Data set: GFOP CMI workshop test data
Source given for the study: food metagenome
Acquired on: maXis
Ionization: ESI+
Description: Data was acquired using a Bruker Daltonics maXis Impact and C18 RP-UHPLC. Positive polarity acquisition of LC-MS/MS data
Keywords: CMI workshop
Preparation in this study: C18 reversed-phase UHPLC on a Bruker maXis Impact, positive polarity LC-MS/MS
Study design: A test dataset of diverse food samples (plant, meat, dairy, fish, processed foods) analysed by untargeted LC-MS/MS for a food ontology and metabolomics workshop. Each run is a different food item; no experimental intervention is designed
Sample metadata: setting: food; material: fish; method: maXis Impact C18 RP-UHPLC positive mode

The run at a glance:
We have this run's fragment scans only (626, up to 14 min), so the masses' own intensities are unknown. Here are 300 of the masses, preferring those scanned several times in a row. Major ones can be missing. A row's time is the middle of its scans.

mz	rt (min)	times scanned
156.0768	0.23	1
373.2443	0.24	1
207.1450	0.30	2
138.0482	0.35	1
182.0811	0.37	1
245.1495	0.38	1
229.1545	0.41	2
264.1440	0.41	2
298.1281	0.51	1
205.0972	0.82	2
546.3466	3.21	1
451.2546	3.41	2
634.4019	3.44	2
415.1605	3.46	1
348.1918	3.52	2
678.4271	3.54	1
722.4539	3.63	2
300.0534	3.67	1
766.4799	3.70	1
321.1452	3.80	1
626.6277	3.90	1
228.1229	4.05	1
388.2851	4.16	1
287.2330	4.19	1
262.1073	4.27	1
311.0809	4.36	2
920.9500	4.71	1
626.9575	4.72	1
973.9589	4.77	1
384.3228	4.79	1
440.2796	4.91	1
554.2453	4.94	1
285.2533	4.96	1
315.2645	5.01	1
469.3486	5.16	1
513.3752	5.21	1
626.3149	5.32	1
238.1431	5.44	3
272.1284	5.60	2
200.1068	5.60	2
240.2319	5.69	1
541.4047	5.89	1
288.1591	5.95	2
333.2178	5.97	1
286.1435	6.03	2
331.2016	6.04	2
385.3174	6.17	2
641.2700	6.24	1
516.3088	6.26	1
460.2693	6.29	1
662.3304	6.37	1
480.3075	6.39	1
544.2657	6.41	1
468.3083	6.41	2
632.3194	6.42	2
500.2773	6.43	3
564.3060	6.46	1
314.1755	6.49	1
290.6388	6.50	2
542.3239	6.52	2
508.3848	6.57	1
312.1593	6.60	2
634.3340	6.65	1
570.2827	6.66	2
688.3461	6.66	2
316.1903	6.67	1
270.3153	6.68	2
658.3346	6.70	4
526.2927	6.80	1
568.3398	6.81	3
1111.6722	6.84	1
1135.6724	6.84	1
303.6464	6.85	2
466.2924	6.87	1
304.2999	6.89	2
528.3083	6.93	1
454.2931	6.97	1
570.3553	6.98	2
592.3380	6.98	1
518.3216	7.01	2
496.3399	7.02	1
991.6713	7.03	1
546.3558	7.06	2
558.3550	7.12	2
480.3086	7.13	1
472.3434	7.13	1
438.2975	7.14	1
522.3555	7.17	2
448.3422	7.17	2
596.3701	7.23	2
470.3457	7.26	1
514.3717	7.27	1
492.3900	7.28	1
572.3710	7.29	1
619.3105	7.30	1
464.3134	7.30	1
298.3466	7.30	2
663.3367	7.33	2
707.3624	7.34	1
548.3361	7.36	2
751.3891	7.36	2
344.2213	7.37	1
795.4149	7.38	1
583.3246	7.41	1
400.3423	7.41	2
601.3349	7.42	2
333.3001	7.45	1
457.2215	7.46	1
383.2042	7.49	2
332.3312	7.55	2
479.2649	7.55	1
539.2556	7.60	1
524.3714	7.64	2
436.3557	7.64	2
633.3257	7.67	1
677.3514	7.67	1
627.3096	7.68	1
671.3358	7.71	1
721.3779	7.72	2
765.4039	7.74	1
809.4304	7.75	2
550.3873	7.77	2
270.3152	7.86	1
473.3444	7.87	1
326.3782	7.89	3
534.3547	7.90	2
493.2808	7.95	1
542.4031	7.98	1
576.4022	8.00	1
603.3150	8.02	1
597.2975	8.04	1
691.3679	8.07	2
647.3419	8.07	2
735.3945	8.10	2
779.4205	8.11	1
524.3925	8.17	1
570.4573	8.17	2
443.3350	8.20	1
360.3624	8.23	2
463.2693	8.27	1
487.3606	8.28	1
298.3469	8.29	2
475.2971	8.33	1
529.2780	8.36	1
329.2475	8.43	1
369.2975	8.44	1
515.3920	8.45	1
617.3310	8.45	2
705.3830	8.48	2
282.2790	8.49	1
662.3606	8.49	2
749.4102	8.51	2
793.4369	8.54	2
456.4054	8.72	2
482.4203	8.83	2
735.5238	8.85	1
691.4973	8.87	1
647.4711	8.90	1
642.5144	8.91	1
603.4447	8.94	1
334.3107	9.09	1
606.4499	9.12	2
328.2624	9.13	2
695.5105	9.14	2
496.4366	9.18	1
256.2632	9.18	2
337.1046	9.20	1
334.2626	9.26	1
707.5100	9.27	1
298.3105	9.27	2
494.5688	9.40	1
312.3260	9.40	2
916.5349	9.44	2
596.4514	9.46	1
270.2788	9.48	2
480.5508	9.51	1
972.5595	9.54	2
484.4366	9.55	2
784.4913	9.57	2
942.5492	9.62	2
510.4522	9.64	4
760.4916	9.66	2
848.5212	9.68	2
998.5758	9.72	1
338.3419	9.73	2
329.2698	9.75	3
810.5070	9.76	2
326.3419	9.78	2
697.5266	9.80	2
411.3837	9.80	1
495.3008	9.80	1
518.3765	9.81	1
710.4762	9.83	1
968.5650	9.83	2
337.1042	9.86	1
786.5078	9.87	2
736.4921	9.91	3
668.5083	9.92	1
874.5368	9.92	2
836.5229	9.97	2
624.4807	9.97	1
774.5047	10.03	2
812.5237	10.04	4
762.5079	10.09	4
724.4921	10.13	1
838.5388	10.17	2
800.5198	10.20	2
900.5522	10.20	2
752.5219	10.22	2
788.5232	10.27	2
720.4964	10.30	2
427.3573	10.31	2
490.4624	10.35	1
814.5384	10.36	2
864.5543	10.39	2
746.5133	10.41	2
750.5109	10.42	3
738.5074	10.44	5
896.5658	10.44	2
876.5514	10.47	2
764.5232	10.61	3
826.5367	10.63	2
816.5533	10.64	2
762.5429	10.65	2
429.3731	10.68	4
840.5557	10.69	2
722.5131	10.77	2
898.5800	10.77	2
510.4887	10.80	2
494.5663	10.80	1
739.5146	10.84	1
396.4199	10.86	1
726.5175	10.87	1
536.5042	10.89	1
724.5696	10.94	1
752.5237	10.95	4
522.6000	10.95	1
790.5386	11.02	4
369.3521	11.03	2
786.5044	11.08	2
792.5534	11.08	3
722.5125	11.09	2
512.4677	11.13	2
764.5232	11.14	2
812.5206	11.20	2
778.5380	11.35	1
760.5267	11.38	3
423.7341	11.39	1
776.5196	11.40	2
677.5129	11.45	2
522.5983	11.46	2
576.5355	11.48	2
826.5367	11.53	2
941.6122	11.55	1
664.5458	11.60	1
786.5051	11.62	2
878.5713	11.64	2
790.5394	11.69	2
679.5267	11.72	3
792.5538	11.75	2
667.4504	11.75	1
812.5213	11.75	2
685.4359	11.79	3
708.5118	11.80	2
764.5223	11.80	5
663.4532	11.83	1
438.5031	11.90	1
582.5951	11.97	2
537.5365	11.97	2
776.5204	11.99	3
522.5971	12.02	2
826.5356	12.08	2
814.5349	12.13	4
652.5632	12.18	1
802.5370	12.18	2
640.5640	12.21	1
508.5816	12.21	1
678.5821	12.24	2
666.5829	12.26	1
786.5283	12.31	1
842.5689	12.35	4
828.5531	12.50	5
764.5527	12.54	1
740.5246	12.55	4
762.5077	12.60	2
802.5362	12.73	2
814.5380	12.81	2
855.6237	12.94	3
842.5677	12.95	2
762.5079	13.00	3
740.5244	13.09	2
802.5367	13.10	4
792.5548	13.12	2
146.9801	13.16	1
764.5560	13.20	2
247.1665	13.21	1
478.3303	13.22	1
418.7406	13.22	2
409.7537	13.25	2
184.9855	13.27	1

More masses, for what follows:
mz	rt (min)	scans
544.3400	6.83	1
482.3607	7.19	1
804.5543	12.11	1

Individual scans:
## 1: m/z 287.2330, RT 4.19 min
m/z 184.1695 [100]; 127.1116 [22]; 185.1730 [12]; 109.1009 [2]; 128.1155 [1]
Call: Likely carboxymethyl-dimethyl-[3-(octanoylamino)propyl]azanium, CCCCCCCC(=O)NCCC[N+](C)(C)CC(=O)[O-] (C15H30N2O3, [M+H]+).
Assigned peaks: 184.1695 = C11H22NO+ (C4H9NO2 lost) | 127.1116 = C8H15O+ (C7H16N2O2 lost)
Structure candidates for C15H30N2O3 [M+H]+, most likely first: carboxymethyl-dimethyl-[3-(octanoylamino)propyl]azanium, CCCCCCCC(=O)NCCC[N+](C)(C)CC(=O)[O-] 0.82 | other 0.18

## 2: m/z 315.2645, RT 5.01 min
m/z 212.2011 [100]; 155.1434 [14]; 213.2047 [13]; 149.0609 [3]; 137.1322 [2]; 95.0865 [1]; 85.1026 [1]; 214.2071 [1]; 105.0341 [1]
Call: [M+H]+ of C17H34N2O3; best candidate, uncertain: 2-[3-(decanoylamino)propyl-dimethylazaniumyl]acetate, CCCCCCCCCC(=O)NCCC[N+](C)(C)CC(=O)[O-].
Assigned peaks: 212.2011 = C13H26NO+ (C4H9NO2 lost) | 155.1434 = C10H19O+ (C7H16N2O2 lost)
Structure candidates for C17H34N2O3 [M+H]+, most likely first: 2-[3-(decanoylamino)propyl-dimethylazaniumyl]acetate, CCCCCCCCCC(=O)NCCC[N+](C)(C)CC(=O)[O-] 0.54 | other 0.46

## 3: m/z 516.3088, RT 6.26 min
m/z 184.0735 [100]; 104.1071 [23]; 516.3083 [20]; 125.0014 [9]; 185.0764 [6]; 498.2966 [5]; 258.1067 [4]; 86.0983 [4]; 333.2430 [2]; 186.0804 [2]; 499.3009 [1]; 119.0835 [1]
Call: Fragments are those of a lysophosphatidylcholine. Mass fits LPC 18:4, C26H46NO7P, as [M+H]+. Double-bond position and branching are not determined.
Assigned peaks: 516.3083 = C26H47NO7P+ (precursor) | 498.2966 = C26H45NO6P+ (H2O lost) | 104.1071 = C5H14NO+

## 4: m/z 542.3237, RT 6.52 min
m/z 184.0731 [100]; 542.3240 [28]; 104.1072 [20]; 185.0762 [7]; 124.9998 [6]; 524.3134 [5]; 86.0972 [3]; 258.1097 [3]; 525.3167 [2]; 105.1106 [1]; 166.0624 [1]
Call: lysophosphatidylcholine; LPC 20:5; C28H48NO7P; [M+H]+. Double-bond position and branching are not determined.
Assigned peaks: 542.3240 = C28H49NO7P+ (precursor) | 524.3134 = C28H47NO6P+ (H2O lost) | 124.9998 = C2H6O4P+ | 104.1072 = C5H14NO+

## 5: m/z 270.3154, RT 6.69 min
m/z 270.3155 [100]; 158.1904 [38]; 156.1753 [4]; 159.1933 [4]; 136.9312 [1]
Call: Likely Dimethyldioctylammonium, CCCCCCCC[N+](C)(C)CCCCCCCC (C18H40N, [M]+). Class: Organonitrogen compounds.
Assigned peaks: 270.3155 = C18H40N+ (precursor) | 158.1904 = C10H24N+ (C8H16 lost) | 156.1753 = C10H22N+ (C8H18 lost)
Structure candidates for C18H40N [M]+, most likely first: Dimethyldioctylammonium, CCCCCCCC[N+](C)(C)CCCCCCCC 0.83 | other 0.17

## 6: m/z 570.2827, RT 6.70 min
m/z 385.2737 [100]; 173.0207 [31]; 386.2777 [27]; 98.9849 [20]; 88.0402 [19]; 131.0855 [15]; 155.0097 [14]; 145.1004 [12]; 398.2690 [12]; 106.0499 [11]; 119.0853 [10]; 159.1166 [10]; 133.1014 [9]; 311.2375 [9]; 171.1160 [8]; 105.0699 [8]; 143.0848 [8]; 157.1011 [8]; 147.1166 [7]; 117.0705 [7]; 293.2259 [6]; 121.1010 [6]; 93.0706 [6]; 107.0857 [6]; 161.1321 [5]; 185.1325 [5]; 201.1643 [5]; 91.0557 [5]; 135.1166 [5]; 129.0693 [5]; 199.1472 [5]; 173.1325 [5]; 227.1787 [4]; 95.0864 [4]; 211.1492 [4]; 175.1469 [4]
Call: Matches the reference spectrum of LPS 22:6: C28H44NO9P, ion [M+H]+. The chain is known only by its carbons and double bonds. Class: lysophosphatidylserine.
Assigned peaks: 398.2690 = C25H36NO3+ (C3H9O6P lost) | 385.2737 = C25H37O3+ (C3H8NO6P lost) | 311.2375 = C22H31O+ | 293.2259 = C22H29+ | 227.1787 = C17H23+ | 211.1492 = C16H19+ | 201.1643 = C15H21+ | 185.1325 = C14H17+ | 173.1325 = C13H17+ | 173.0207 = C3H10O6P+ | 171.1160 = C13H15+ | 161.1321 = C12H17+ | 159.1166 = C12H15+ | 157.1011 = C12H13+ | 155.0097 = C3H8O5P+ | 147.1166 = C11H15+ | 145.1004 = C11H13+ | 143.0848 = C11H11+ | 135.1166 = C10H15+ | 133.1014 = C10H13+ | 131.0855 = C10H11+ | 129.0693 = C10H9+ | 121.1010 = C9H13+ | 119.0853 = C9H11+ | 117.0705 = C9H9+ | 107.0857 = C8H11+ | 106.0499 = C3H8NO3+ | 105.0699 = C8H9+ | 98.9849 = H4O4P+ | 95.0864 = C7H11+ | 93.0706 = C7H9+

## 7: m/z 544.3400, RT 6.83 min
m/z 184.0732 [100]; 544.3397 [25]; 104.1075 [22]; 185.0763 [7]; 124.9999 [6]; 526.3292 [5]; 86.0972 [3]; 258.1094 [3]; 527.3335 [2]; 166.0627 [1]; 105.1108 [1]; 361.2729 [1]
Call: Lipid: LPC 20:4 (C28H50NO7P, [M+H]+).
Assigned peaks: 544.3397 = C28H51NO7P+ (precursor) | 526.3292 = C28H49NO6P+ (H2O lost) | 124.9999 = C2H6O4P+ | 104.1075 = C5H14NO+

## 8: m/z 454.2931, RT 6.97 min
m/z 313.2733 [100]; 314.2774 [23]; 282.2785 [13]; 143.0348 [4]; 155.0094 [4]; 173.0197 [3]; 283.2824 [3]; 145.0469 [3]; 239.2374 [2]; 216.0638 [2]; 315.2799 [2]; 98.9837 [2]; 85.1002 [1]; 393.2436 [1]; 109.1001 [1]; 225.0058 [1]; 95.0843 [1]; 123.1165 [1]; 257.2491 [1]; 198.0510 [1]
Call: Lipid: LPE 16:0 (C21H44NO7P, [M+H]+).
Assigned peaks: 313.2733 = C19H37O3+ (C2H8NO4P lost) | 282.2785 = C18H36NO+ (C3H9O6P lost) | 143.0348 = C6H7O4+

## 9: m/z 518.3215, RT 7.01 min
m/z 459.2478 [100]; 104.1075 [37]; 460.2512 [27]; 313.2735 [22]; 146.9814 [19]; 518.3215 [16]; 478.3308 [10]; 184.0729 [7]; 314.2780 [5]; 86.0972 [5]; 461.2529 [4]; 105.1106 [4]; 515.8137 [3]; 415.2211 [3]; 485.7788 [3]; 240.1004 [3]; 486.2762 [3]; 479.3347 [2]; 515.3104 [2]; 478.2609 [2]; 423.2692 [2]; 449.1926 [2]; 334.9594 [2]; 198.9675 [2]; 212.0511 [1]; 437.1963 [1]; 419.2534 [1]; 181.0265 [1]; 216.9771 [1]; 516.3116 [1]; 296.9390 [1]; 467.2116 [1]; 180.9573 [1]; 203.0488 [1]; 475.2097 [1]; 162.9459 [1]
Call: C24H50NO7P, [M+Na]+: LPC 16:0 or an isomer (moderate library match). (lysophosphatidylcholine).
Assigned peaks: 518.3215 = C24H50NNaO7P+ (precursor) | 459.2478 = C21H41NaO7P+ (C3H9N lost) | 415.2211 = C19H37NaO6P+ (C5H13NO lost) | 313.2735 = C19H37O3+ | 146.9814 = C2H5NaO4P+ | 104.1075 = C5H14NO+ | 86.0972 = C5H12N+

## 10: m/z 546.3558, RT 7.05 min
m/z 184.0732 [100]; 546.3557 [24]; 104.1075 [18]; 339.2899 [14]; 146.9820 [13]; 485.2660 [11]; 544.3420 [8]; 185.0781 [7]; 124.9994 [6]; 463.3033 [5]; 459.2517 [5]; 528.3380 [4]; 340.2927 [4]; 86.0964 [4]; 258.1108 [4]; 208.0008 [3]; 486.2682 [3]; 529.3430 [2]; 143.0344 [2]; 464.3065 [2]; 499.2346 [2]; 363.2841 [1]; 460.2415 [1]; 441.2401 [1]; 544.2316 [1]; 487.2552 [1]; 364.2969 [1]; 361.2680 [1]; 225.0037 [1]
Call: Likely the lipid LPC 20:3 (C28H52NO7P, [M+H]+).
Assigned peaks: 546.3557 = C28H53NO7P+ (precursor) | 459.2517 = C23H40O7P+ (C5H13N lost) | 339.2899 = C21H39O3+ | 258.1108 = C8H21NO6P+ | 124.9994 = C2H6O4P+ | 104.1075 = C5H14NO+ | 86.0964 = C5H12N+

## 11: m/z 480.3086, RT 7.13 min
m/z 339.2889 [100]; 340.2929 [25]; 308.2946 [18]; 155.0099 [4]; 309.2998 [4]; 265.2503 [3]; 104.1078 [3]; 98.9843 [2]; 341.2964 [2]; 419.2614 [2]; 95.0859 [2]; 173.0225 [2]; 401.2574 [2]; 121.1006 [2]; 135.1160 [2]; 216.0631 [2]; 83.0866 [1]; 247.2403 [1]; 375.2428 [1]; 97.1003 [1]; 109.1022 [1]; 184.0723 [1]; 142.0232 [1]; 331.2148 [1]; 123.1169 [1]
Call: [M+H]+ of LPE 18:1, C23H46NO7P (rule-based lipid annotation). The chain is known only by its carbons and double bonds.
Assigned peaks: 339.2889 = C21H39O3+ (C2H8NO4P lost) | 308.2946 = C20H38NO+ (C3H9O6P lost)

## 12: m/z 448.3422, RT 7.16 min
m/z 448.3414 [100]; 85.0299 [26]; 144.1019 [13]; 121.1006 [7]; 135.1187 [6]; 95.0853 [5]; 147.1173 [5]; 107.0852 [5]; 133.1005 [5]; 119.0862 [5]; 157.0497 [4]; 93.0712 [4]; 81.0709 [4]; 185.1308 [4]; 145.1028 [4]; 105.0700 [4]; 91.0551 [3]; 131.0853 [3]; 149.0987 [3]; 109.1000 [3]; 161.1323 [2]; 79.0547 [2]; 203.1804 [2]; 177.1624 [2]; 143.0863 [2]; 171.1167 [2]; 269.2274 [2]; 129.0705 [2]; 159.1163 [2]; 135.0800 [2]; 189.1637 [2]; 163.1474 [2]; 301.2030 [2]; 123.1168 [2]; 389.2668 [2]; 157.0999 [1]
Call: Level 3: CAR 20:4 | C27H45NO4 | [M+H]+.
Assigned peaks: 448.3414 = C27H46NO4+ (precursor) | 269.2274 = C20H29+ (C7H17NO4 lost) | 203.1804 = C15H23+ | 189.1637 = C14H21+ | 171.1167 = C13H15+ | 163.1474 = C12H19+ | 161.1323 = C12H17+ | 159.1163 = C12H15+ | 157.0497 = C7H9O4+ | 147.1173 = C11H15+ | 144.1019 = C7H14NO2+ | 143.0863 = C11H11+ | 135.0800 = C9H11O+ | 133.1005 = C10H13+ | 131.0853 = C10H11+ | 129.0705 = C10H9+ | 123.1168 = C9H15+ | 121.1006 = C9H13+ | 119.0862 = C9H11+ | 107.0852 = C8H11+ | 105.0700 = C8H9+ | 95.0853 = C7H11+ | 91.0551 = C7H7+ | 81.0709 = C6H9+ | 79.0547 = C6H7+

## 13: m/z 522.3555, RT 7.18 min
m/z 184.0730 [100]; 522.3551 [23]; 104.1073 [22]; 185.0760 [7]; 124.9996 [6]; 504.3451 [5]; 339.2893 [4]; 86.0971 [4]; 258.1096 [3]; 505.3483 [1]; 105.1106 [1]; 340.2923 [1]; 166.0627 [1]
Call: LPC 18:1, C26H52NO7P, [M+H]+; lysophosphatidylcholine by its class-specific fragments. The chain is known only by its carbons and double bonds.
Assigned peaks: 522.3551 = C26H53NO7P+ (precursor) | 504.3451 = C26H51NO6P+ (H2O lost) | 339.2893 = C21H39O3+ (C5H14NO4P lost) | 124.9996 = C2H6O4P+ | 104.1073 = C5H14NO+

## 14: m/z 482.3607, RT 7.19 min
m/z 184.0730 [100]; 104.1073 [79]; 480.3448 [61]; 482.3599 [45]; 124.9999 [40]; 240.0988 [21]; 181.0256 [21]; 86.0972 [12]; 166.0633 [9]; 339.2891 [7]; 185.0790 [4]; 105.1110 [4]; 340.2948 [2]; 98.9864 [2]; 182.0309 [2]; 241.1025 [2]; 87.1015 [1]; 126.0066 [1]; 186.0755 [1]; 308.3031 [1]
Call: Level 3: C24H52NO6P | [M+H]+ | LPC O-16:0 or isomer. The spectrum gives chain length, not branching or attachment site. Class: ether lysophosphatidylcholine.
Assigned peaks: 482.3599 = C24H53NO6P+ (precursor) | 166.0633 = C5H13NO3P+ | 124.9999 = C2H6O4P+ | 104.1073 = C5H14NO+ | 86.0972 = C5H12N+

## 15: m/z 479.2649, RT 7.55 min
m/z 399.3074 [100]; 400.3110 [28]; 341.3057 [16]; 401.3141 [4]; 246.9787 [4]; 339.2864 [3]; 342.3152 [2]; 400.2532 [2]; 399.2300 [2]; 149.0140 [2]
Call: [M+Na]+ of C21H44O8S; probably CCCCCCCCCCCCCOCCOCCOCCOCCOS(=O)(=O)O or a near isomer. Class: Organic sulfuric acids and derivatives.
Assigned peaks: 399.3074 = C21H44NaO5+ (SO3 lost)

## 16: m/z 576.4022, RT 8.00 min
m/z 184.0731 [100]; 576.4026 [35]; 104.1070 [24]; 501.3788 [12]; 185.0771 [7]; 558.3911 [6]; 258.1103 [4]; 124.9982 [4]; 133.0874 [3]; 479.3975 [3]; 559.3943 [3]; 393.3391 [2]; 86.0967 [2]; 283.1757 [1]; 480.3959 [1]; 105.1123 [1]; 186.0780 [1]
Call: Level 3: LPC 22:2 | C30H58NO7P | [M+H]+.
Assigned peaks: 576.4026 = C30H59NO7P+ (precursor) | 558.3911 = C30H57NO6P+ (H2O lost) | 258.1103 = C8H21NO6P+ | 104.1070 = C5H14NO+

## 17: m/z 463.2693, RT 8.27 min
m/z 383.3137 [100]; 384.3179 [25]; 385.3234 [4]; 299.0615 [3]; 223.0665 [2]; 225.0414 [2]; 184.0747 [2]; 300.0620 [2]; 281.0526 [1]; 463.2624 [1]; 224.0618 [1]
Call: [M+Na]+ of C21H44O7S; probably 2-[2-(2-pentadecoxyethoxy)ethoxy]ethyl hydrogen sulfate, CCCCCCCCCCCCCCCOCCOCCOCCOS(=O)(=O)O or a near isomer. Class: Organic sulfuric acids and derivatives.
Assigned peaks: 383.3137 = C21H44NaO4+ (SO3 lost)

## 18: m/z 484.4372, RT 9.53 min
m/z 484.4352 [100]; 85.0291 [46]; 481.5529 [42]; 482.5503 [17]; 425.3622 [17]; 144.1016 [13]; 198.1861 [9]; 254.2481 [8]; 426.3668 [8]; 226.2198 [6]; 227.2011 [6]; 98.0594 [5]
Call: acylcarnitine; CAR 22:0; C29H57NO4; [M+H]+.
Assigned peaks: 484.4352 = C29H58NO4+ (precursor) | 425.3622 = C26H49O4+ (C3H9N lost) | 254.2481 = C16H32NO+ | 227.2011 = C14H27O2+ | 198.1861 = C12H24NO+ | 144.1016 = C7H14NO2+ | 98.0594 = C5H8NO+ | 85.0291 = C4H5O2+

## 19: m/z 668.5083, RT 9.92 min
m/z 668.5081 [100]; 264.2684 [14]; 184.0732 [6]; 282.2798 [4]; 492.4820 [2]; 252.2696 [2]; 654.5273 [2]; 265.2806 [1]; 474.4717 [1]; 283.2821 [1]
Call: Lipid: HexCer 18:1;O2/14:2 (C38H69NO8, [M+H]+). Double-bond positions are not determined.
Assigned peaks: 668.5081 = C38H70NO8+ (precursor) | 282.2798 = C18H36NO+ | 264.2684 = C18H34N+ | 252.2696 = C17H34N+

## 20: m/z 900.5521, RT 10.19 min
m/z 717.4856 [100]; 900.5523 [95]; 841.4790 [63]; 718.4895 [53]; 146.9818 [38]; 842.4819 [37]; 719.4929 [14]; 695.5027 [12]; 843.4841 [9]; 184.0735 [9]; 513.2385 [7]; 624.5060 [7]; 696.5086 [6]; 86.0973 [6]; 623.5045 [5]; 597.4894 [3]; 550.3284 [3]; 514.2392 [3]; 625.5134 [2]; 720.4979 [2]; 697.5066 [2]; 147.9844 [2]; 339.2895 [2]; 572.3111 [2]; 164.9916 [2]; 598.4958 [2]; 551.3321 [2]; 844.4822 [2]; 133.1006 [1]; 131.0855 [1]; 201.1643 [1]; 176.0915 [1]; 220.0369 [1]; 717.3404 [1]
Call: Likely the lipid PC 44:12 (C52H80NO8P, [M+Na]+).
Assigned peaks: 900.5523 = C52H80NNaO8P+ (precursor) | 841.4790 = C49H71NaO8P+ (C3H9N lost) | 696.5086 = C41H72NNaO4P+ | 623.5045 = C41H67O4+ | 513.2385 = C27H39NaO6P+ | 146.9818 = C2H5NaO4P+ | 86.0973 = C5H12N+

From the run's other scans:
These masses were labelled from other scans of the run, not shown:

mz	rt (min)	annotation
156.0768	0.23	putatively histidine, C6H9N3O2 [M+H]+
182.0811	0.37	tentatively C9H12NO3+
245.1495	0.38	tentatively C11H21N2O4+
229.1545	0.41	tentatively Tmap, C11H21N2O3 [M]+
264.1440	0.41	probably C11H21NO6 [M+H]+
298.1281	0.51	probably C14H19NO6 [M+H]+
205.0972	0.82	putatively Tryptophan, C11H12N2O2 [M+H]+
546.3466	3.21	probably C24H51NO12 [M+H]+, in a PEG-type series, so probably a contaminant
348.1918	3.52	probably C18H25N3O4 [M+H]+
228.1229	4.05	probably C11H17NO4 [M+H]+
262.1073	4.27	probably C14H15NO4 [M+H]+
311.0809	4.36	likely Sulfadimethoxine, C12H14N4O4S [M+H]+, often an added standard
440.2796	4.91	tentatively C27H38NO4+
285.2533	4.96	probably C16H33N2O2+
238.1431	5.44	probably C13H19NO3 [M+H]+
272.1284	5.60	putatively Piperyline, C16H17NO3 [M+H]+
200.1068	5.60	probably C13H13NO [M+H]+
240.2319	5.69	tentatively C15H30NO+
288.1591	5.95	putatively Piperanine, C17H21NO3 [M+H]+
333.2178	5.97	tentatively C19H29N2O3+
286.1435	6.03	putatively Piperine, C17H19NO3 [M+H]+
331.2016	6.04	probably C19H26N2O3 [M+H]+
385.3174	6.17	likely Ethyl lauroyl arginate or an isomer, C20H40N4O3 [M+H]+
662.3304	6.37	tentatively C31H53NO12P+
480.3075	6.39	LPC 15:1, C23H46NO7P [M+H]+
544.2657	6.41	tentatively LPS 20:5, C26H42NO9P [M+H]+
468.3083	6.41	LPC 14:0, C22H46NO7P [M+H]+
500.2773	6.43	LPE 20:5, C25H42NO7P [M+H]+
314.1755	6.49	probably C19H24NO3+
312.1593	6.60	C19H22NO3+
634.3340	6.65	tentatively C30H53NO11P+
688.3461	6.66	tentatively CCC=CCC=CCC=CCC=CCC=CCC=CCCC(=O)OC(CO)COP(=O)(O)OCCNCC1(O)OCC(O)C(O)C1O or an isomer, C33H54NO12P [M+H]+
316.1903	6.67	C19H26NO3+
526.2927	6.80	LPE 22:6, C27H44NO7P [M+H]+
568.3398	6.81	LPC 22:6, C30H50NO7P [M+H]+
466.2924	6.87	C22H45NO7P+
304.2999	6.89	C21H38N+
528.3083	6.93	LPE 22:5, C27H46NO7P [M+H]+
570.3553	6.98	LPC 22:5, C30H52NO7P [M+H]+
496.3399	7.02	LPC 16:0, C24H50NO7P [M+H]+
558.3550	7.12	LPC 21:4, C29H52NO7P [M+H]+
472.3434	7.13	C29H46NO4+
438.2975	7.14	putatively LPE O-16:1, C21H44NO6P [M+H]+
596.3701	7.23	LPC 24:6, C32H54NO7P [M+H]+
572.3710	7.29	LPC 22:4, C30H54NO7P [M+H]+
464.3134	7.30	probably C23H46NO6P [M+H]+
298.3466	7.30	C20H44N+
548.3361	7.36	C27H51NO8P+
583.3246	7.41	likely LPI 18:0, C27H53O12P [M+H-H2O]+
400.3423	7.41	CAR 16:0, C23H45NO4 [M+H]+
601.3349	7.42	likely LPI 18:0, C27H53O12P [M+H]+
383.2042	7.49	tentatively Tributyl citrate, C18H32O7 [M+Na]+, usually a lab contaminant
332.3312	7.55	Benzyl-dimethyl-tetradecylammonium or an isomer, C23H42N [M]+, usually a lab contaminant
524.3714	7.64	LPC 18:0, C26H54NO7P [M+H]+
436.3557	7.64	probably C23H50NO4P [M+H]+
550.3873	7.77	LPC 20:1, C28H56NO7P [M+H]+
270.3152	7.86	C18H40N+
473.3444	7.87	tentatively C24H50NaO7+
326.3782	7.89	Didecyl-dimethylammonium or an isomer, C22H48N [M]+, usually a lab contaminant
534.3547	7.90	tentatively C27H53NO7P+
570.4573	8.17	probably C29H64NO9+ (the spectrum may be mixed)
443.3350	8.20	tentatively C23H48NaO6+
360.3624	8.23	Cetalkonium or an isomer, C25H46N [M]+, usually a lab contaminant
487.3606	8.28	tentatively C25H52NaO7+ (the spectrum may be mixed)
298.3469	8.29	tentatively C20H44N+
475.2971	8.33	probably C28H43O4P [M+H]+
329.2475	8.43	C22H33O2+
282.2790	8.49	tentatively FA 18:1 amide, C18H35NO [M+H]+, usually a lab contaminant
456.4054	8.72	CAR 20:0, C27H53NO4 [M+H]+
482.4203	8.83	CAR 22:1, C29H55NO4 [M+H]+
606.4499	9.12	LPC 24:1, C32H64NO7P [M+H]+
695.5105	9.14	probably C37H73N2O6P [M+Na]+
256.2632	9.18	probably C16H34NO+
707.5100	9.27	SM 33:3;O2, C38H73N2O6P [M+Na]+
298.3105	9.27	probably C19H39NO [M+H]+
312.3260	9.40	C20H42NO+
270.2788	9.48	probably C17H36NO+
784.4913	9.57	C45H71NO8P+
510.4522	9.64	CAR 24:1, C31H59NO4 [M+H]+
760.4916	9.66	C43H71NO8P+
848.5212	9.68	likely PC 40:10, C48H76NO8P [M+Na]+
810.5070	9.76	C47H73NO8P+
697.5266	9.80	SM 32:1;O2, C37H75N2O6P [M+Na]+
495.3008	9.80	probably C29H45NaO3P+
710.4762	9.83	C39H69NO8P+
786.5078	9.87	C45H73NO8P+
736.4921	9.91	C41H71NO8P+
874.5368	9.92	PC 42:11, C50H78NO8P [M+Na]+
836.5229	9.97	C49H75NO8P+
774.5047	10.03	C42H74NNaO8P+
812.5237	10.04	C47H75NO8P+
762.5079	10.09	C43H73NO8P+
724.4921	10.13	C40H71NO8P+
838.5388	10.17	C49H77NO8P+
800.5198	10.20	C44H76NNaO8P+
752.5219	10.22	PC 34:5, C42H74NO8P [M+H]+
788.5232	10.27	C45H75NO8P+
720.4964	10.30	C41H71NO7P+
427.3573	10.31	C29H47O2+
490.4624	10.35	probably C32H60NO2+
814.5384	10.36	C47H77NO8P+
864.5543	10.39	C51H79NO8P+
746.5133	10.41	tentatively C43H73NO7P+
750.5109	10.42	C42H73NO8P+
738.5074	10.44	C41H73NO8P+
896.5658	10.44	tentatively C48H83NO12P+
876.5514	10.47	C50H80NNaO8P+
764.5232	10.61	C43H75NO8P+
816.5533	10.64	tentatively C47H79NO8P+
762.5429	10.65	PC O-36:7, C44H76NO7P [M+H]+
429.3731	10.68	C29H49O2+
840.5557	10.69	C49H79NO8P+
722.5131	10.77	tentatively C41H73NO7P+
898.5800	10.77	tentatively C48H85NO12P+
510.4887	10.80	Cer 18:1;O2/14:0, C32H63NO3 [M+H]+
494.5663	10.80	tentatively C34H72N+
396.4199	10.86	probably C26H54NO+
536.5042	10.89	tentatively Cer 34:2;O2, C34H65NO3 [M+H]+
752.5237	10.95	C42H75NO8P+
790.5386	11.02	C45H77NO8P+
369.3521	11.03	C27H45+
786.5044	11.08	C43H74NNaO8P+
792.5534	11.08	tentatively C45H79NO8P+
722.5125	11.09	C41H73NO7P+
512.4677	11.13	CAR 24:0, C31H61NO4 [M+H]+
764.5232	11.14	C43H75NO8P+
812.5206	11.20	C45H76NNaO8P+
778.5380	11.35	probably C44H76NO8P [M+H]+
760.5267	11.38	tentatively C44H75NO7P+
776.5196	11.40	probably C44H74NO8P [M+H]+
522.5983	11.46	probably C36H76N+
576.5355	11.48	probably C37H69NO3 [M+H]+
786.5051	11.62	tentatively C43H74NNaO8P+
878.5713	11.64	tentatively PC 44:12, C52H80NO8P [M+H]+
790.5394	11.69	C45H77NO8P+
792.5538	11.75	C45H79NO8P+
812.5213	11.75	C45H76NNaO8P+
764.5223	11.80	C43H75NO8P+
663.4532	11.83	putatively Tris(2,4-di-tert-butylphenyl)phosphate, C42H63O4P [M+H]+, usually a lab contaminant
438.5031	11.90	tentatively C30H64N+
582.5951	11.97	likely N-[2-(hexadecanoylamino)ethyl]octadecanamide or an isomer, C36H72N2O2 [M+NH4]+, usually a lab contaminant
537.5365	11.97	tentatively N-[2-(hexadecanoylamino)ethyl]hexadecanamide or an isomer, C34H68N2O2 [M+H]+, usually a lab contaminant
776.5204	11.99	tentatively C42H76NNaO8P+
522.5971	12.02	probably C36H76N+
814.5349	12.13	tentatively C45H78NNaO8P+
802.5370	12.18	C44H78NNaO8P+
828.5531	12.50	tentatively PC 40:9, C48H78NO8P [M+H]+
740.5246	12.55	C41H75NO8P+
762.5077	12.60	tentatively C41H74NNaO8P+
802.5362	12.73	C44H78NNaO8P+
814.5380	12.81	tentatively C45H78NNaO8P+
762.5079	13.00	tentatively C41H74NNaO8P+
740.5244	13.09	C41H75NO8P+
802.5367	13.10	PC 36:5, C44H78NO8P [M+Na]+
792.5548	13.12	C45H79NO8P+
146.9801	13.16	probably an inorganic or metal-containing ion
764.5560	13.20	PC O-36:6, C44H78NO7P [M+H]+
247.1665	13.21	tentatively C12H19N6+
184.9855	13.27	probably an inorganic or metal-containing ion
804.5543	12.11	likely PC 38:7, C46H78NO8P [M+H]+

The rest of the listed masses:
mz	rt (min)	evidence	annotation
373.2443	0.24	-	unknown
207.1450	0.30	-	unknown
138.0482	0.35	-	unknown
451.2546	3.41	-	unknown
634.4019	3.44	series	probably an ethoxylated polymer, one of a series with steps of C2H4O
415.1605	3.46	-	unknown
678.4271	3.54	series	probably an ethoxylated polymer, one of a series with steps of C2H4O
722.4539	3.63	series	probably an ethoxylated polymer, one of a series with steps of C2H4O
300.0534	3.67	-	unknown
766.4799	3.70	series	probably an ethoxylated polymer, one of a series with steps of C2H4O
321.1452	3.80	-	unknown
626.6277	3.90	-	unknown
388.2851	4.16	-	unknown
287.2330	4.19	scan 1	likely carboxymethyl-dimethyl-[3-(octanoylamino)propyl]azanium, C15H30N2O3 [M+H]+, usually a lab contaminant
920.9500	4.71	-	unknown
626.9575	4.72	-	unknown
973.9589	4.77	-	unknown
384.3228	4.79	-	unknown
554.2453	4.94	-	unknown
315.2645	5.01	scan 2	tentatively 2-[3-(decanoylamino)propyl-dimethylazaniumyl]acetate, C17H34N2O3 [M+H]+, usually a lab contaminant
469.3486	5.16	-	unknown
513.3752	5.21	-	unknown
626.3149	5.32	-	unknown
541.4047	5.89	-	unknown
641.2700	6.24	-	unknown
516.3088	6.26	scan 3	LPC 18:4, C26H46NO7P [M+H]+
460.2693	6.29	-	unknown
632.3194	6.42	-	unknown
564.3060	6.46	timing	probably [M+Na]+ of the molecule that gives 542.3239 (LPC 20:5)
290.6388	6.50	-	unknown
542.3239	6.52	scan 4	LPC 20:5, C28H48NO7P [M+H]+
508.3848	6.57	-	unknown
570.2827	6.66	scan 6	putatively LPS 22:6, C28H44NO9P [M+H]+
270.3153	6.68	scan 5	likely Dimethyldioctylammonium, C18H40N [M]+, usually a lab contaminant
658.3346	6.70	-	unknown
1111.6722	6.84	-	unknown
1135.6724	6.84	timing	probably [2M+H]+ of the molecule that gives 568.3398 (LPC 22:6)
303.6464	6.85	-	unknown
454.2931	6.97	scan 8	LPE 16:0, C21H44NO7P [M+H]+
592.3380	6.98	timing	probably [M+Na]+ of the molecule that gives 570.3553 (LPC 22:5)
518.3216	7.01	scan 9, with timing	probably [M+Na]+ of the molecule that gives 496.3399 (LPC 16:0)
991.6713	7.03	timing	probably [2M+H]+ of the molecule that gives 496.3399 (LPC 16:0)
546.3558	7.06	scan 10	likely LPC 20:3, C28H52NO7P [M+H]+
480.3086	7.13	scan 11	LPE 18:1, C23H46NO7P [M+H]+
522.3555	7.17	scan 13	LPC 18:1, C26H52NO7P [M+H]+
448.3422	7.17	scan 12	CAR 20:4, C27H45NO4 [M+H]+
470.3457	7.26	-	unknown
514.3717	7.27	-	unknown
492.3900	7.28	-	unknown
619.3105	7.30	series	probably an ethoxylated polymer, one of a series with steps of C2H4O
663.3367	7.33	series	probably an ethoxylated polymer, one of a series with steps of C2H4O
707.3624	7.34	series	probably an ethoxylated polymer, one of a series with steps of C2H4O
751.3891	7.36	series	probably an ethoxylated polymer, one of a series with steps of C2H4O
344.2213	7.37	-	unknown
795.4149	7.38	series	probably an ethoxylated polymer, one of a series with steps of C2H4O
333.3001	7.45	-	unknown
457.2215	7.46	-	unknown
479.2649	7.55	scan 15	likely CCCCCCCCCCCCCOCCOCCOCCOCCOS(=O)(=O)O or an isomer, C21H44O8S [M+Na]+, usually a lab contaminant
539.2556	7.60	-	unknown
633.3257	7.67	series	probably an ethoxylated polymer, one of a series with steps of C2H4O
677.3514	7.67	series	probably an ethoxylated polymer, one of a series with steps of C2H4O
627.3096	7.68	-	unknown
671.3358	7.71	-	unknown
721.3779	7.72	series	probably an ethoxylated polymer, one of a series with steps of C2H4O
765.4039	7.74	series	probably an ethoxylated polymer, one of a series with steps of C2H4O
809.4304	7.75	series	probably an ethoxylated polymer, one of a series with steps of C2H4O
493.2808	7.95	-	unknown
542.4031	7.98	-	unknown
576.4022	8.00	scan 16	LPC 22:2, C30H58NO7P [M+H]+
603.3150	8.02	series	probably an ethoxylated polymer, one of a series with steps of C2H4O
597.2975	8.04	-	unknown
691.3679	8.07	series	probably an ethoxylated polymer, one of a series with steps of C2H4O
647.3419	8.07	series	probably an ethoxylated polymer, one of a series with steps of C2H4O
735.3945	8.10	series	probably an ethoxylated polymer, one of a series with steps of C2H4O
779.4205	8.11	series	probably an ethoxylated polymer, one of a series with steps of C2H4O
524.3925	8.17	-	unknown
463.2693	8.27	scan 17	likely 2-[2-(2-pentadecoxyethoxy)ethoxy]ethyl hydrogen sulfate or an isomer, C21H44O7S [M+Na]+, usually a lab contaminant
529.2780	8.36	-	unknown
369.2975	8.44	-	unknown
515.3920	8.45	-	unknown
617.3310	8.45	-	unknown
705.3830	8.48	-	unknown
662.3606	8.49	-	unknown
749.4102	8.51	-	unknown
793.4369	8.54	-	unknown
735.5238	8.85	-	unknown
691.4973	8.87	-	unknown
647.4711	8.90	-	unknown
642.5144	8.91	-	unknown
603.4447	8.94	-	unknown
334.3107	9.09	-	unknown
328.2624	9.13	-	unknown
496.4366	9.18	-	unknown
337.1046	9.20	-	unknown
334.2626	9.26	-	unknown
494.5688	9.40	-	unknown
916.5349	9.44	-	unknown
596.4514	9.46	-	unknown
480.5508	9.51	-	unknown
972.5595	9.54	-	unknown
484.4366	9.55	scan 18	CAR 22:0, C29H57NO4 [M+H]+
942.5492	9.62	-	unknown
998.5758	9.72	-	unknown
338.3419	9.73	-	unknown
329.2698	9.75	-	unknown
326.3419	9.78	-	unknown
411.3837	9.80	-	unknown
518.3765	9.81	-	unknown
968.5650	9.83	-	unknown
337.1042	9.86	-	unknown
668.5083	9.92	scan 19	HexCer 18:1;O2/14:2, C38H69NO8 [M+H]+
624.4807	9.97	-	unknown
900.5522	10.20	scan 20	likely PC 44:12, C52H80NO8P [M+Na]+
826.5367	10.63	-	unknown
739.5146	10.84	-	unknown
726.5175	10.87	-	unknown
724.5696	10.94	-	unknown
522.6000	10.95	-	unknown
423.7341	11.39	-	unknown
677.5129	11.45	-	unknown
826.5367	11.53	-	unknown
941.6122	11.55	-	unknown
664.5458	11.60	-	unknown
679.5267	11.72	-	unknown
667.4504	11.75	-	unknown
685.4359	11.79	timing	probably [M+Na]+ of the molecule that gives 663.4532 (putatively Tris(2,4-di-tert-butylphenyl)phosphate), usually a lab contaminant
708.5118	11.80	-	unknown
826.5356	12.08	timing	probably [M+Na]+ of the molecule that gives 804.5543 (likely PC 38:7)
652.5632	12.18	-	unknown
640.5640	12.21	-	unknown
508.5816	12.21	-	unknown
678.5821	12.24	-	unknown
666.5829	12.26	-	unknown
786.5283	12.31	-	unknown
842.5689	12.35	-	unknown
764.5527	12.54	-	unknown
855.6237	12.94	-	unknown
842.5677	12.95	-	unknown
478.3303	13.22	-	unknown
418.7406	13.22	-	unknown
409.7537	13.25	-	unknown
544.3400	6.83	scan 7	LPC 20:4, C28H50NO7P [M+H]+
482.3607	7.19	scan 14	tentatively LPC O-16:0 or an isomer, C24H52NO6P [M+H]+

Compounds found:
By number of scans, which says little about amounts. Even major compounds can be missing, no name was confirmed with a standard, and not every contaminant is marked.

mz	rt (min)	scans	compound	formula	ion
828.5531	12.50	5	tentatively PC 40:9	C48H78NO8P	[M+H]+
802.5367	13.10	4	PC 36:5	C44H78NO8P	[M+Na]+
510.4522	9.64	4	CAR 24:1	C31H59NO4	[M+H]+
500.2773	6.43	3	LPE 20:5	C25H42NO7P	[M+H]+
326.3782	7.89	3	Didecyl-dimethylammonium or an isomer, usually a lab contaminant	C22H48N	[M]+
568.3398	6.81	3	LPC 22:6	C30H50NO7P	[M+H]+
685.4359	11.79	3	putatively Tris(2,4-di-tert-butylphenyl)phosphate, usually a lab contaminant	C42H63O4P	probably [M+Na]+
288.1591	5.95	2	putatively Piperanine	C17H21NO3	[M+H]+
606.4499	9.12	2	LPC 24:1	C32H64NO7P	[M+H]+
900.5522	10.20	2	likely PC 44:12	C52H80NO8P	[M+Na]+
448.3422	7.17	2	CAR 20:4	C27H45NO4	[M+H]+
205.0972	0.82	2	putatively Tryptophan	C11H12N2O2	[M+H]+
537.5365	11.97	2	tentatively N-[2-(hexadecanoylamino)ethyl]hexadecanamide or an isomer, usually a lab contaminant	C34H68N2O2	[M+H]+
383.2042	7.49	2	tentatively Tributyl citrate, usually a lab contaminant	C18H32O7	[M+Na]+
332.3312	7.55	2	Benzyl-dimethyl-tetradecylammonium or an isomer, usually a lab contaminant	C23H42N	[M]+
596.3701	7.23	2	LPC 24:6	C32H54NO7P	[M+H]+
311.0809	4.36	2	likely Sulfadimethoxine, often an added standard	C12H14N4O4S	[M+H]+
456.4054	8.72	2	CAR 20:0	C27H53NO4	[M+H]+
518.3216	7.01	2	LPC 16:0	C24H50NO7P	probably [M+Na]+
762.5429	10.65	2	PC O-36:7	C44H76NO7P	[M+H]+
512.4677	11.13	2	CAR 24:0	C31H61NO4	[M+H]+
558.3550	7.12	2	LPC 21:4	C29H52NO7P	[M+H]+
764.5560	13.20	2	PC O-36:6	C44H78NO7P	[M+H]+
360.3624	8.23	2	Cetalkonium or an isomer, usually a lab contaminant	C25H46N	[M]+
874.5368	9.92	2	PC 42:11	C50H78NO8P	[M+Na]+
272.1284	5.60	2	putatively Piperyline	C16H17NO3	[M+H]+
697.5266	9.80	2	SM 32:1;O2	C37H75N2O6P	[M+Na]+
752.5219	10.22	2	PC 34:5	C42H74NO8P	[M+H]+
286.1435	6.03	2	putatively Piperine	C17H19NO3	[M+H]+
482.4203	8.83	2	CAR 22:1	C29H55NO4	[M+H]+
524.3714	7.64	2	LPC 18:0	C26H54NO7P	[M+H]+
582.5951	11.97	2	likely N-[2-(hexadecanoylamino)ethyl]octadecanamide or an isomer, usually a lab contaminant	C36H72N2O2	[M+NH4]+
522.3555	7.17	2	LPC 18:1	C26H52NO7P	[M+H]+
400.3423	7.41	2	CAR 16:0	C23H45NO4	[M+H]+
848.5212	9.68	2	likely PC 40:10	C48H76NO8P	[M+Na]+
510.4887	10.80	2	Cer 18:1;O2/14:0	C32H63NO3	[M+H]+
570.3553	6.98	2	LPC 22:5	C30H52NO7P	[M+H]+
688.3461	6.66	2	tentatively CCC=CCC=CCC=CCC=CCC=CCC=CCCC(=O)OC(CO)COP(=O)(O)OCCNCC1(O)OCC(O)C(O)C1O or an isomer	C33H54NO12P	[M+H]+
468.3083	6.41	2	LPC 14:0	C22H46NO7P	[M+H]+
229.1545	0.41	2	tentatively Tmap	C11H21N2O3	[M]+
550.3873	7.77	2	LPC 20:1	C28H56NO7P	[M+H]+
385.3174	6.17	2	likely Ethyl lauroyl arginate or an isomer	C20H40N4O3	[M+H]+
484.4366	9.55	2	CAR 22:0	C29H57NO4	[M+H]+
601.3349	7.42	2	likely LPI 18:0	C27H53O12P	[M+H]+
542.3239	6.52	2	LPC 20:5	C28H48NO7P	[M+H]+
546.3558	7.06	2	likely LPC 20:3	C28H52NO7P	[M+H]+
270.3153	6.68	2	likely Dimethyldioctylammonium, usually a lab contaminant	C18H40N	[M]+
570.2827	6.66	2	putatively LPS 22:6	C28H44NO9P	[M+H]+
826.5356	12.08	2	likely PC 38:7	C46H78NO8P	probably [M+Na]+
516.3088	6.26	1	LPC 18:4	C26H46NO7P	[M+H]+
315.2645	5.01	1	tentatively 2-[3-(decanoylamino)propyl-dimethylazaniumyl]acetate, usually a lab contaminant	C17H34N2O3	[M+H]+
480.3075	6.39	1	LPC 15:1	C23H46NO7P	[M+H]+
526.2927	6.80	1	LPE 22:6	C27H44NO7P	[M+H]+
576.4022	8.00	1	LPC 22:2	C30H58NO7P	[M+H]+
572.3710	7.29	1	LPC 22:4	C30H54NO7P	[M+H]+
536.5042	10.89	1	tentatively Cer 34:2;O2	C34H65NO3	[M+H]+
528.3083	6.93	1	LPE 22:5	C27H46NO7P	[M+H]+
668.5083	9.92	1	HexCer 18:1;O2/14:2	C38H69NO8	[M+H]+
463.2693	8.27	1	likely 2-[2-(2-pentadecoxyethoxy)ethoxy]ethyl hydrogen sulfate or an isomer, usually a lab contaminant	C21H44O7S	[M+Na]+
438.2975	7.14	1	putatively LPE O-16:1	C21H44NO6P	[M+H]+
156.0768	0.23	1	putatively histidine	C6H9N3O2	[M+H]+
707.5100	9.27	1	SM 33:3;O2	C38H73N2O6P	[M+Na]+
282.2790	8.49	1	tentatively FA 18:1 amide, usually a lab contaminant	C18H35NO	[M+H]+
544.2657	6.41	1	tentatively LPS 20:5	C26H42NO9P	[M+H]+
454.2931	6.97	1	LPE 16:0	C21H44NO7P	[M+H]+
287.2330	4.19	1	likely carboxymethyl-dimethyl-[3-(octanoylamino)propyl]azanium, usually a lab contaminant	C15H30N2O3	[M+H]+
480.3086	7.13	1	LPE 18:1	C23H46NO7P	[M+H]+
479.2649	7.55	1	likely CCCCCCCCCCCCCOCCOCCOCCOCCOS(=O)(=O)O or an isomer, usually a lab contaminant	C21H44O8S	[M+Na]+
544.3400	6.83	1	LPC 20:4	C28H50NO7P	[M+H]+
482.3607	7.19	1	tentatively LPC O-16:0 or an isomer	C24H52NO6P	[M+H]+